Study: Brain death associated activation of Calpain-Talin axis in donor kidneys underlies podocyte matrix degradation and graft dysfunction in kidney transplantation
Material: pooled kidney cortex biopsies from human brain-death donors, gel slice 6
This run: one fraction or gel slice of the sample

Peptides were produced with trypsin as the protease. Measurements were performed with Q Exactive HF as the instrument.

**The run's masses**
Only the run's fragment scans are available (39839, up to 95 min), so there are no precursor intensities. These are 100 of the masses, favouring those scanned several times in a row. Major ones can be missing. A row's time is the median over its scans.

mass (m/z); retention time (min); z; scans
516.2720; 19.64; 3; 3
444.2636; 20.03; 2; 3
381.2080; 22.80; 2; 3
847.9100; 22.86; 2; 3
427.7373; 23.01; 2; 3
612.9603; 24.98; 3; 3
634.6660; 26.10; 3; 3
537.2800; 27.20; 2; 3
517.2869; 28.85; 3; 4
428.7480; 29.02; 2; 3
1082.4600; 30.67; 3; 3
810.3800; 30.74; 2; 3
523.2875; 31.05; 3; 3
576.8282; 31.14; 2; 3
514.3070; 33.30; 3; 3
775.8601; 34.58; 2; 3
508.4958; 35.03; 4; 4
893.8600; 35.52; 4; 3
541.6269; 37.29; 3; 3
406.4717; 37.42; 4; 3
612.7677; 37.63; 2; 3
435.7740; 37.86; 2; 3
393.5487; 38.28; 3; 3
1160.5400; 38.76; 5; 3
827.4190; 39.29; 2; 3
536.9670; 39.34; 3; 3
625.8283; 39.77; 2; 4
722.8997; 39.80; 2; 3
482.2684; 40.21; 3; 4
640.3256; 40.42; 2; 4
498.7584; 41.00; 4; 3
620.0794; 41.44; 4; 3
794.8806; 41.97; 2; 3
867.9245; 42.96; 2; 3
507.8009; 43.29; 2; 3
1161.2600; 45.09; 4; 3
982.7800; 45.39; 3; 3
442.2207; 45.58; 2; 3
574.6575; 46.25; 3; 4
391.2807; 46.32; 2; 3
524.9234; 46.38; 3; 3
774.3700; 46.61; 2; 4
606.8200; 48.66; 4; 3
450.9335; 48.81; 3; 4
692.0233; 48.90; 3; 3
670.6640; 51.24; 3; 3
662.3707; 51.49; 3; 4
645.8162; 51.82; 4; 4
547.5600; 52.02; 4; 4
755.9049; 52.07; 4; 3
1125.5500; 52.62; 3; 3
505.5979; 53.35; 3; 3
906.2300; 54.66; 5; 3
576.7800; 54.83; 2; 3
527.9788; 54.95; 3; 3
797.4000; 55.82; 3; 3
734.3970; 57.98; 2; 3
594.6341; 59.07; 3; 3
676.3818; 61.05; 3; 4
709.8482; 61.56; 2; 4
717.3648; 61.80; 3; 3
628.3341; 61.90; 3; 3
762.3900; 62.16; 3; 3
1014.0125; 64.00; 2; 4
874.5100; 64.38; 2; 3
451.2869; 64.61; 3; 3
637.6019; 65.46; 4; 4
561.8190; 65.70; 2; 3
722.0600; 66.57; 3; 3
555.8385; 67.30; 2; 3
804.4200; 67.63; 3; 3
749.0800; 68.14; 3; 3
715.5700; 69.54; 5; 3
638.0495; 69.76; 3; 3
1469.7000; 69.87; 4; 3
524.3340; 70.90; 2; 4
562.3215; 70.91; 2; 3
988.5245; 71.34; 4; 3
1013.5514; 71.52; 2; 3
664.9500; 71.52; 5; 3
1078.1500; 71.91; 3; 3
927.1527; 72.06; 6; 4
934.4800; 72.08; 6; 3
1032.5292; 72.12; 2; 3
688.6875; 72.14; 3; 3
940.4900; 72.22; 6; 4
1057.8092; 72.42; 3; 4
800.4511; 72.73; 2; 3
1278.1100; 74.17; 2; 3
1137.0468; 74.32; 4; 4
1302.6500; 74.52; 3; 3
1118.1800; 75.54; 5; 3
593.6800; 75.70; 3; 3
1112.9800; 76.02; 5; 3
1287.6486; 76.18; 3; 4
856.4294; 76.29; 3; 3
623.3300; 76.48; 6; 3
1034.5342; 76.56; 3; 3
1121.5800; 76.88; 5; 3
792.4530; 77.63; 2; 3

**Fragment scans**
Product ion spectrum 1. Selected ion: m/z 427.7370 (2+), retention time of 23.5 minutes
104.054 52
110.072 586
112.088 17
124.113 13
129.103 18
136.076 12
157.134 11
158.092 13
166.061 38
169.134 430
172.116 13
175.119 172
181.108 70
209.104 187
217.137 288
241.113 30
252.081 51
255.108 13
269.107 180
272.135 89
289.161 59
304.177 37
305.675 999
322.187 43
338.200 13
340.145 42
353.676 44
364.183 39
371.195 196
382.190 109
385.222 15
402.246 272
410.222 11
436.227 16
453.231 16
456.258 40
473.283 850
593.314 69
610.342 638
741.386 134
Peptide matches:
1. IMHAINR	high, 99%
Source protein: Dipeptidyl peptidase 4 (DPP4, P27487)
Peak identities: 175.119 = y1; 289.161 = y2; 402.246 = y3; 473.283 = y4; 610.342 = y5; 305.675 = y5(2+); 741.386 = y6; 371.195 = y6(2+); 382.190 = b3; 453.231 = b4; 158.092 = y1-NH3; 272.135 = y2-NH3; 385.222 = y3-NH3; 456.258 = y4-NH3; 593.314 = y5-NH3; 364.183 = b3-H2O; 217.137 = a2; 181.108 = internal HA-CO; 209.104 = internal HA; 241.113 = internal MH-CO; 269.107 = internal MH; 322.187 = internal HAI; 340.145 = internal MHA; 104.054 = imm M; 110.072 = imm H; 112.088 = imm R-NH3

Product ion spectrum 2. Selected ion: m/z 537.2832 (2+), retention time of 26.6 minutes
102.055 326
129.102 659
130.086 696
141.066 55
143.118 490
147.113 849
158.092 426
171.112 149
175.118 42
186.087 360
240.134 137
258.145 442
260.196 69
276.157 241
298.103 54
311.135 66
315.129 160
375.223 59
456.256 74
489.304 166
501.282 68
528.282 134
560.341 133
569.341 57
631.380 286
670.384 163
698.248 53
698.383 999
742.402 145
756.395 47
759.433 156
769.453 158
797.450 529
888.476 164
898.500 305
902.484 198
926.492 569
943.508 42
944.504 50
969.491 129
Peptide matches:
1. NAEQAATQLK	high, 99%
Source protein: Kinectin (KTN1, Q86UP2)
Peak identities: 147.113 = y1; 260.196 = y2; 489.304 = y4; 560.341 = y5; 631.380 = y6; 759.433 = y7; 888.476 = y8; 186.087 = b2; 315.129 = b3; 129.102 = y1-H2O; 130.086 = y1-NH3; 742.402 = y7-NH3; 298.103 = b3-NH3; 158.092 = a2; 528.282 = prec-H2O(2+); 102.055 = imm E
Probably mixed in: AVERLEVEK/2 at m/z 536.80, with 171.112 = b2; 276.157 = y2; 375.223 = y3; 456.256 = b4; 569.341 = b5; 698.383 = b6; 797.450 = b7; 926.492 = b8

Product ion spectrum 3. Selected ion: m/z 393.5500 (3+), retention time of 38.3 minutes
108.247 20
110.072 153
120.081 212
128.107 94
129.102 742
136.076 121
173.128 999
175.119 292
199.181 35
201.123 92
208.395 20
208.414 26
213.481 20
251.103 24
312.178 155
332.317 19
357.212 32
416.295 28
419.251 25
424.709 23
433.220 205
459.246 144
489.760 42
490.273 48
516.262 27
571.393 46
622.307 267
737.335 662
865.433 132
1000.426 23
Peptide matches:
1. SIIKDYFHR	high, 99%
Source protein: Glycine amidinotransferase, mitochondrial (GATM, P50440)
Peak identities: 175.119 = y1; 312.178 = y2; 459.246 = y3; 622.307 = y4; 737.335 = y5; 865.433 = y6; 433.220 = y6(2+); 489.760 = y7(2+); 201.123 = b2; 424.709 = y6-NH3(2+); 173.128 = a2; 357.212 = internal IKD; 110.072 = imm H; 120.081 = imm F; 136.076 = imm Y

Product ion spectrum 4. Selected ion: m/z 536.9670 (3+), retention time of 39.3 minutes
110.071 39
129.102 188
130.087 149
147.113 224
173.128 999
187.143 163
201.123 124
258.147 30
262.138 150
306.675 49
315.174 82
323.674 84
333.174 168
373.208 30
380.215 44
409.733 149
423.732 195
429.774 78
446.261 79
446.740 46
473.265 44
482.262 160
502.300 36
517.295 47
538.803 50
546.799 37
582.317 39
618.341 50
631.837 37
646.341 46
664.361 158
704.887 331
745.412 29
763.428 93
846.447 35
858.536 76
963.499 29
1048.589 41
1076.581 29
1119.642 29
Peptide matches:
1. SLGTRPPHVFAIADK	high, 99%
Source protein: Unconventional myosin-VI (MYO6, Q9UM54)
Peak identities: 147.113 = y1; 262.138 = y2; 333.174 = y3; 446.261 = y4; 517.295 = y5; 664.361 = y6; 763.428 = y7; 704.887 = y13(2+); 201.123 = b2; 258.147 = b3; 306.675 = b6(2+); 846.447 = b8; 423.732 = b8(2+); 473.265 = b9(2+); 546.799 = b10(2+); 582.317 = b11(2+); 129.102 = y1-H2O; 130.087 = y1-NH3; 745.412 = y7-H2O; 1076.581 = y10-H2O; 538.803 = y10-H2O(2+); 173.128 = a2; 315.174 = internal GTR; 110.071 = imm H

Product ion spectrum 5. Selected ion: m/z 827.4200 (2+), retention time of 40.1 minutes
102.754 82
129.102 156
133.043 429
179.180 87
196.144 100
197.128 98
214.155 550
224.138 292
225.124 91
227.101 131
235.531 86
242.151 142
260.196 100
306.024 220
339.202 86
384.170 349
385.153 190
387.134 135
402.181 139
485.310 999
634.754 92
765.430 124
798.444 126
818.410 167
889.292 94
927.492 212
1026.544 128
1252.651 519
Peptide matches:
1. QIC(+57.02)PEVENAQPGALK	high, 99%
Source protein: Medium-chain acyl-CoA ligase ACSF2, mitochondrial (ACSF2, Q96CM8)
Peak identities: 260.196 = y2; 485.310 = y5; 798.444 = y8; 927.492 = y9; 1026.544 = y10; 1252.651 = y12; 242.151 = b2; 402.181 = b3; 129.102 = y1-H2O; 224.138 = b2-H2O; 225.124 = b2-NH3; 384.170 = b3-H2O; 385.153 = b3-NH3; 214.155 = a2; 818.410 = prec-H2O(2+); 227.101 = internal PE; 339.202 = internal PGAL; 387.134 = internal C(+57.02)PE; 133.043 = imm C(cam)

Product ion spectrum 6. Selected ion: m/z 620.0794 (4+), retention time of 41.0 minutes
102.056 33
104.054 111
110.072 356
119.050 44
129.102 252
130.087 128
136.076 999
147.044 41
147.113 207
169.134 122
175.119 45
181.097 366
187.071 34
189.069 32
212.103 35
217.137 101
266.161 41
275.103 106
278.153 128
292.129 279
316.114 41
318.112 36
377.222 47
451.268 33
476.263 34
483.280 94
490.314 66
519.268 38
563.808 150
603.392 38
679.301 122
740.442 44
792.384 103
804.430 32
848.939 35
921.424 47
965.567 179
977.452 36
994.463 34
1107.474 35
Peptide matches:
1. YQLSIHKNPNTSEPQHLLVMK	fairly high, 90%
Source protein: Sodium/potassium-transporting ATPase subunit alpha-1 (ATP1A1, P05023)
Peak identities: 147.113 = y1; 278.153 = y2; 377.222 = y3; 490.314 = y4; 603.392 = y5; 740.442 = y6; 965.567 = y8; 483.280 = y8(2+); 804.430 = y14(2+); 292.129 = b2; 129.102 = y1-H2O; 130.087 = y1-NH3; 275.103 = b2-NH3; 212.103 = internal NP; 266.161 = internal HK; 451.268 = internal LSIH; 476.263 = internal PQHL; 102.056 = imm E; 104.054 = imm M; 110.072 = imm H; 136.076 = imm Y

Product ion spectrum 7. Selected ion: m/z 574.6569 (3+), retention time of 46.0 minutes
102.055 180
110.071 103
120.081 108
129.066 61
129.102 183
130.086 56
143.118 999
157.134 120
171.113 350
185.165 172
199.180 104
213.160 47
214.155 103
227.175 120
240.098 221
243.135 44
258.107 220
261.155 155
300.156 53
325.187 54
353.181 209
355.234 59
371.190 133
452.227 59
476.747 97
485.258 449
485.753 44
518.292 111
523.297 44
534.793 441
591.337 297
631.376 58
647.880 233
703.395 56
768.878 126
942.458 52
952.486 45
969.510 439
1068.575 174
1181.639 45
Peptide matches:
1. GLEQLLVGGSHLKENK	high, 99%
Source protein: Collagen alpha-1(VI) chain (COL6A1, P12109)
Peak identities: 261.155 = y2; 518.292 = y4; 631.376 = y5; 969.510 = y9; 485.258 = y9(2+); 1068.575 = y10; 534.793 = y10(2+); 591.337 = y11(2+); 647.880 = y12(2+); 171.113 = b2; 300.156 = b3; 129.102 = y1-H2O; 130.086 = y1-NH3; 952.486 = y9-NH3; 476.747 = y9-NH3(2+); 703.395 = y13-NH3(2+); 143.118 = a2; 185.165 = internal LV-CO; 199.180 = internal LL-CO; 213.160 = internal LV; 227.175 = internal LL; 240.098 = internal EQ-H2O; 243.135 = internal LE; 258.107 = internal EQ; 353.181 = internal LEQ-H2O; 355.234 = internal QLL; 371.190 = internal LEQ; 102.055 = imm E; 110.071 = imm H

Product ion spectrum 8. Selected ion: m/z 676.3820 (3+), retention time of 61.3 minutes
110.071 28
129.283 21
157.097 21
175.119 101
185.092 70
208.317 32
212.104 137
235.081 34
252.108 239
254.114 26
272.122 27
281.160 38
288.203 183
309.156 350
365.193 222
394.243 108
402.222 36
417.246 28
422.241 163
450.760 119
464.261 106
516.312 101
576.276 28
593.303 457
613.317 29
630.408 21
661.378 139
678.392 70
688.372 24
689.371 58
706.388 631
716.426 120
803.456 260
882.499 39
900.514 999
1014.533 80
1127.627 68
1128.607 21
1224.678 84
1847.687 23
Peptide matches:
1. NHLVEIPPNLPSSLVELR	high, 99%
Source protein: Biglycan (BGN, P21810)
Peak identities: 175.119 = y1; 288.203 = y2; 417.246 = y3; 516.312 = y4; 716.426 = y6; 900.514 = y8; 450.760 = y8(2+); 661.378 = y12(2+); 252.108 = b2; 365.193 = b3; 464.261 = b4; 593.303 = b5; 706.388 = b6; 402.222 = b7(2+); 1014.533 = b9; 1127.627 = b10; 1224.678 = b11; 235.081 = b2-NH3; 576.276 = b5-NH3; 688.372 = b6-H2O; 678.392 = a6; 157.097 = internal PS-CO; 185.092 = internal PS; 212.104 = internal PN; 254.114 = internal PSS-H2O; 272.122 = internal PSS; 309.156 = internal PPN; 422.241 = internal IPPN; 613.317 = internal PSSLVE; 110.071 = imm H

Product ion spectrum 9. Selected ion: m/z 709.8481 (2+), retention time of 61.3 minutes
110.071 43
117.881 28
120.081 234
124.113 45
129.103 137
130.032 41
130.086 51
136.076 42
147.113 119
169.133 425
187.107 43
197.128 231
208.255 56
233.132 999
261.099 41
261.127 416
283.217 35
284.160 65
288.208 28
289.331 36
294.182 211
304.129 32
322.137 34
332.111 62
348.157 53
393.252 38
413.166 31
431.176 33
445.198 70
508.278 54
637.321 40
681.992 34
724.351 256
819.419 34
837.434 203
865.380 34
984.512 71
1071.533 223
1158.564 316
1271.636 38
Peptide matches:
1. M(+15.99)LSSFLSEDVFK	high, 99%
Source protein: Aminopeptidase N (ANPEP, P15144)
Peak identities: 147.113 = y1; 294.182 = y2; 393.252 = y3; 508.278 = y4; 637.321 = y5; 724.351 = y6; 837.434 = y7; 984.512 = y8; 1071.533 = y9; 1158.564 = y10; 1271.636 = y11; 261.127 = b2; 348.157 = b3; 129.103 = y1-H2O; 130.086 = y1-NH3; 819.419 = y7-H2O; 197.128 = b2-CH4SO; 284.160 = b3-CH4SO; 233.132 = a2; 304.129 = internal SSF-H2O; 322.137 = internal SSF; 332.111 = internal SED; 431.176 = internal SEDV; 120.081 = imm F

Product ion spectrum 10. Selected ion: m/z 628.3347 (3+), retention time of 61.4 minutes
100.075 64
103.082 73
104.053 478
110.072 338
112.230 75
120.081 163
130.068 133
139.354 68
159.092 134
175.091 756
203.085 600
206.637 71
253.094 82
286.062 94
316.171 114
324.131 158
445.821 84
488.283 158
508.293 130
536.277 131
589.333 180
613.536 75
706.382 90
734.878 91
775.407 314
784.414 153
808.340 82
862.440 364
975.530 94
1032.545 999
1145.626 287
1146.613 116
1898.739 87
Peptide matches:
1. MAIVADHLGLSWTELAR	high, 99%
Source protein: Ankyrin-3 (ANK3, Q12955)
Peak identities: 488.283 = y4; 589.333 = y5; 775.407 = y6; 862.440 = y7; 975.530 = y8; 1032.545 = y9; 1145.626 = y10; 734.878 = y13(2+); 784.414 = y14(2+); 203.085 = b2; 316.171 = b3; 175.091 = a2; 253.094 = internal DH; 324.131 = internal ADH; 104.053 = imm M; 110.072 = imm H; 159.092 = imm W

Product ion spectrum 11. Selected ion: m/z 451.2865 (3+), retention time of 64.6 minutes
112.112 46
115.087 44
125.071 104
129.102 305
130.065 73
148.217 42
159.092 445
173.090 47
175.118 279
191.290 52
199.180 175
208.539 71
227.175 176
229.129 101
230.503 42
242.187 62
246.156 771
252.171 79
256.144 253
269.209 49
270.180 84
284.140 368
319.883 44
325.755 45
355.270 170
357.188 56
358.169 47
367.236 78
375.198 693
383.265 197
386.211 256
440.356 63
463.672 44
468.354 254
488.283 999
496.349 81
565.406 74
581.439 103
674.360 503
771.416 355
Peptide matches:
1. LKLLLPWLEAR	high, 99%
Source protein: Clathrin heavy chain 1 (CLTC, Q00610)
Peak identities: 175.118 = y1; 246.156 = y2; 375.198 = y3; 488.283 = y4; 674.360 = y5; 771.416 = y6; 386.211 = y6(2+); 242.187 = b2; 355.270 = b3; 468.354 = b4; 581.439 = b5; 229.129 = y2-NH3; 357.188 = y3-H2O; 358.169 = y3-NH3; 199.180 = internal LL-CO; 227.175 = internal LL; 256.144 = internal PW-CO; 284.140 = internal PW; 159.092 = imm W

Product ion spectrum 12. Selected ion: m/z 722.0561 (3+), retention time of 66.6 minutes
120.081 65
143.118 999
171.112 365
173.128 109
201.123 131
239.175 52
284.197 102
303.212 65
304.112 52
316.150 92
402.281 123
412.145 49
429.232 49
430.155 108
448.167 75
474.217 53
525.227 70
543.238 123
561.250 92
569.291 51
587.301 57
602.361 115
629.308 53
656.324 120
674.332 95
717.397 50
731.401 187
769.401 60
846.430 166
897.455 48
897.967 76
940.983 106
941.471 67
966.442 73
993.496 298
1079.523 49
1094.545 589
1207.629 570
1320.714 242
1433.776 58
Peptide matches:
1. GILSGTSDLLLTFDEAEVRK	high, 99%
Source protein: Vinculin (VCL, P18206)
Peak identities: 303.212 = y2; 402.281 = y3; 602.361 = y5; 731.401 = y6; 846.430 = y7; 993.496 = y8; 1094.545 = y9; 1207.629 = y10; 1320.714 = y11; 717.397 = y12(2+); 940.983 = y17(2+); 171.112 = b2; 284.197 = b3; 143.118 = a2; 173.128 = internal LS-CO; 201.123 = internal LS; 304.112 = internal TSD; 316.150 = internal SDL; 429.232 = internal SDLL; 120.081 = imm F

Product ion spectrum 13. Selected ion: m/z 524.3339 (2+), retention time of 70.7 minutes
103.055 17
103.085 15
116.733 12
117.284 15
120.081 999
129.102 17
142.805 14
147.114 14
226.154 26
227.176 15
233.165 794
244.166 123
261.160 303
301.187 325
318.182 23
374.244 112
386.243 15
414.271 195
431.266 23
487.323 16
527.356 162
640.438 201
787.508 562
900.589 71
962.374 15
Peptide matches:
1. FLFILLGPK	high, 99%
Source protein: Electrogenic sodium bicarbonate cotransporter 1 (SLC4A4, Q9Y6R1)
Peak identities: 147.114 = y1; 244.166 = y2; 301.187 = y3; 414.271 = y4; 527.356 = y5; 640.438 = y6; 787.508 = y7; 900.589 = y8; 261.160 = b2; 129.102 = y1-H2O; 226.154 = y2-H2O; 233.165 = a2; 227.176 = internal IL; 374.244 = internal LFI; 120.081 = imm F

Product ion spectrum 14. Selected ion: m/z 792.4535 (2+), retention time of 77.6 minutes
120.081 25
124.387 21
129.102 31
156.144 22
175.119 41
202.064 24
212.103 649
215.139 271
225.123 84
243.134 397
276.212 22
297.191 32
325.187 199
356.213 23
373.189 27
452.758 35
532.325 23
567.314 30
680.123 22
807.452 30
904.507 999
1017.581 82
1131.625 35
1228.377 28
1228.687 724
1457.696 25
Peptide matches:
1. ELIPNIPFQMLLR	high, 99%
Source protein: Pyruvate carboxylase, mitochondrial (PC, P11498)
Peak identities: 175.119 = y1; 532.325 = y4; 807.452 = y6; 904.507 = y7; 452.758 = y7(2+); 1017.581 = y8; 1131.625 = y9; 1228.687 = y10; 243.134 = b2; 356.213 = b3; 567.314 = b5; 225.123 = b2-H2O; 215.139 = a2; 212.103 = internal PN; 325.187 = internal IPN; 373.189 = internal PFQ; 120.081 = imm F

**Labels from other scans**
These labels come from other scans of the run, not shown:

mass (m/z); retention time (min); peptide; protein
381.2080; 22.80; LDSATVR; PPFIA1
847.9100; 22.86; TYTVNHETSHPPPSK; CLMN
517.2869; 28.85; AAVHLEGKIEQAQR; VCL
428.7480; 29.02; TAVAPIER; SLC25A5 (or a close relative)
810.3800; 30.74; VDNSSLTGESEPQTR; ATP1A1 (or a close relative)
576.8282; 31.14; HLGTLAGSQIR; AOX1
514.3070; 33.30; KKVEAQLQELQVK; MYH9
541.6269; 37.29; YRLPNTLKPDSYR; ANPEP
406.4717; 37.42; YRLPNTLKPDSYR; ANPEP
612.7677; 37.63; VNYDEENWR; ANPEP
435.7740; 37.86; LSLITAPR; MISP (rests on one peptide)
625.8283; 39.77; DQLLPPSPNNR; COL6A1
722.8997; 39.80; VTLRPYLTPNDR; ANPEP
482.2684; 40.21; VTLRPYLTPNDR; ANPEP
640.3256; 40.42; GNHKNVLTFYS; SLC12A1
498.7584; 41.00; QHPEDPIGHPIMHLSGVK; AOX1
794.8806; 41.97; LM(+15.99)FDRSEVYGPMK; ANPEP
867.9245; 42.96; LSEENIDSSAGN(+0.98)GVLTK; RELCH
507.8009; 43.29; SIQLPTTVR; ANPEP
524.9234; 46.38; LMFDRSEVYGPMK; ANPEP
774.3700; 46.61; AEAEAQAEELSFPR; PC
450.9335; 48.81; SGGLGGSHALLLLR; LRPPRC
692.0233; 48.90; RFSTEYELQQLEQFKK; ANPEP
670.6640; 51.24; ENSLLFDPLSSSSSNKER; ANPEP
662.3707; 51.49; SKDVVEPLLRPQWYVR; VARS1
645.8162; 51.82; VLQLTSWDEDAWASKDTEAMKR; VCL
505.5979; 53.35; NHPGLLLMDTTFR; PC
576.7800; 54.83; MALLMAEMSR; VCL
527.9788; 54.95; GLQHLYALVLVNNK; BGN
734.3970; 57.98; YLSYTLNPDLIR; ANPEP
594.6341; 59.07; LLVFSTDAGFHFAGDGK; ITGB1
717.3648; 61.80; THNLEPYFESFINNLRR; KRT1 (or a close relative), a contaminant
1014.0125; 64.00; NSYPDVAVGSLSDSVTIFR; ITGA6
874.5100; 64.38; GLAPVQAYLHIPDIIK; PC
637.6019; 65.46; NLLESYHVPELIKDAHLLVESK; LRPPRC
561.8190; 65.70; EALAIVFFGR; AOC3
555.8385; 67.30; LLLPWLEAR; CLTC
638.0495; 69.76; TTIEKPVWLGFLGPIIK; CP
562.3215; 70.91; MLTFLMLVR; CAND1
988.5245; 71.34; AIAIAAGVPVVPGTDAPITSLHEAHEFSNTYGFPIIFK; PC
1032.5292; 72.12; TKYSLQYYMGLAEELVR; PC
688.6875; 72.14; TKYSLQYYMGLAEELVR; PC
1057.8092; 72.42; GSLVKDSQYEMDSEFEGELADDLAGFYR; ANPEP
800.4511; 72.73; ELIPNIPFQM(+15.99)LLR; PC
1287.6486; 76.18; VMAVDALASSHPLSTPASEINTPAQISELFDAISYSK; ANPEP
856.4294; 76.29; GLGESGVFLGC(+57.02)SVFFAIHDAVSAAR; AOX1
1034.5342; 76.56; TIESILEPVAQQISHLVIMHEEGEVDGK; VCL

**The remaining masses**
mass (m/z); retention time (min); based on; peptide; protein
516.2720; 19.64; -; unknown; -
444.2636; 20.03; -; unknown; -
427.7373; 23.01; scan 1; IMHAINR; DPP4
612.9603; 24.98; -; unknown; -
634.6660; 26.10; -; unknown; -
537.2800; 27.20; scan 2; NAEQAATQLK; KTN1
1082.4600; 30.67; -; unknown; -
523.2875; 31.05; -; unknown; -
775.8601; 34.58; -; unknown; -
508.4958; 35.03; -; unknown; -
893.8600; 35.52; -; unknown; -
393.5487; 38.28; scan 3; SIIKDYFHR; GATM
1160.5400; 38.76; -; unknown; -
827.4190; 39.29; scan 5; QIC(+57.02)PEVENAQPGALK; ACSF2
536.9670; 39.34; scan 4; SLGTRPPHVFAIADK; MYO6
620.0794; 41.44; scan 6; YQLSIHKNPNTSEPQHLLVMK; ATP1A1
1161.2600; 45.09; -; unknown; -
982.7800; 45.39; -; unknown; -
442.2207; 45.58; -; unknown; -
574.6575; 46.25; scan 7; GLEQLLVGGSHLKENK; COL6A1
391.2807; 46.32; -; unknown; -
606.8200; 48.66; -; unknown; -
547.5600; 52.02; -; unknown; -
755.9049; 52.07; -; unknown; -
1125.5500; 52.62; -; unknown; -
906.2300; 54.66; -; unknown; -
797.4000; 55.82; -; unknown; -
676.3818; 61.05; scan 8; NHLVEIPPNLPSSLVELR; BGN
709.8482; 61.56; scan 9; M(+15.99)LSSFLSEDVFK; ANPEP
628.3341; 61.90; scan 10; MAIVADHLGLSWTELAR; ANK3
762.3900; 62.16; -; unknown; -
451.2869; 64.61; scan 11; LKLLLPWLEAR; CLTC
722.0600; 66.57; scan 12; GILSGTSDLLLTFDEAEVRK; VCL
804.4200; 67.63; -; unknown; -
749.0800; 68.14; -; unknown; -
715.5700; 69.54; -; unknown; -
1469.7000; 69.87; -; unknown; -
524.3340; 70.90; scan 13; FLFILLGPK; SLC4A4
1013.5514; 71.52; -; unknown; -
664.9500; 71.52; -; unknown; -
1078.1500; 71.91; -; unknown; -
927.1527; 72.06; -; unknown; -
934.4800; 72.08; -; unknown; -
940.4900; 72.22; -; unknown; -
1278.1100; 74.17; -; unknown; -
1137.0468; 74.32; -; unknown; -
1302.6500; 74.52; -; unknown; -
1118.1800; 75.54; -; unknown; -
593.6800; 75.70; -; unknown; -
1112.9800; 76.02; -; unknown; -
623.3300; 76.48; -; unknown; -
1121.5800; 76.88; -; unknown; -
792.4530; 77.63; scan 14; ELIPNIPFQMLLR; PC

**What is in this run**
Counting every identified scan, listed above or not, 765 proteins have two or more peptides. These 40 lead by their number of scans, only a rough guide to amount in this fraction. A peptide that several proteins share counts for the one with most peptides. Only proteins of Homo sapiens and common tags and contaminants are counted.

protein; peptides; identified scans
Aminopeptidase N (ANPEP, P15144); 71; 272
Pyruvate carboxylase, mitochondrial (PC, P11498); 93; 248
Vinculin (VCL, P18206); 115; 196
Leucine-rich PPR motif-containing protein, mitochondrial (LRPPRC, P42704); 101; 165
Clathrin heavy chain 1 (CLTC, Q00610); 89; 146
Unconventional myosin-VI (MYO6, Q9UM54); 88; 131
Aldehyde oxidase (AOX1, Q06278); 82; 130
Myosin-9 (MYH9, P35579); 91; 118
Sodium/potassium-transporting ATPase subunit alpha-1 (ATP1A1, P05023); 58; 92
Collagen alpha-3(VI) chain (COL6A3, P12111); 70; 87
Spectrin alpha chain, non-erythrocytic 1 (SPTAN1, Q13813); 70; 84
ATP-dependent RNA helicase A (DHX9, Q08211); 59; 84
Basement membrane-specific heparan sulfate proteoglycan core protein (HSPG2, P98160); 63; 82
Kinectin (KTN1, Q86UP2); 69; 79
Talin-1 (TLN1, Q9Y490); 72; 78
Dynactin subunit 1 (DCTN1, Q14203); 60; 73
Cullin-associated NEDD8-dissociated protein 1 (CAND1, Q86VP6); 52; 69
Coatomer subunit alpha (COPA, P53621); 53; 68
Hypoxia up-regulated protein 1 (HYOU1, Q9Y4L1); 48; 68
Eukaryotic translation initiation factor 3 subunit A (EIF3A, Q14152); 59; 66
Cingulin-like protein 1 (CGNL1, Q0VF96); 52; 66
Valine--tRNA ligase (VARS1, P26640); 47; 63
Protein transport protein Sec31A (SEC31A, O94979); 45; 61
Microtubule-associated protein 4 (MAP4, P27816); 48; 60
5-oxoprolinase (OPLAH, O14841); 46; 60
Complement C3 (C3, P01024); 53; 59
NAD(P) transhydrogenase, mitochondrial (NNT, Q13423); 43; 58
Filamin-A (FLNA, P21333); 52; 57
Glutamyl aminopeptidase (ENPEP, Q07075); 42; 57
Collagen alpha-1(VI) chain (COL6A1, P12109); 33; 57
Spectrin beta chain, non-erythrocytic 1 (SPTBN1, Q01082); 52; 55
Complement factor H (CFH, P08603); 44; 54
Dipeptidyl peptidase 4 (DPP4, P27487); 32; 54
Plectin (PLEC, Q15149); 53; 53
Glycogen debranching enzyme (AGL, P35573); 47; 53
Albumin (ALB, P02768); 33; 53
Cytoplasmic dynein 1 heavy chain 1 (DYNC1H1, Q14204); 52; 52
Bifunctional glutamate/proline--tRNA ligase (EPRS1, P07814); 48; 52
Vigilin (HDLBP, Q00341); 46; 51
Splicing factor 3B subunit 1 (SF3B1, O75533); 39; 51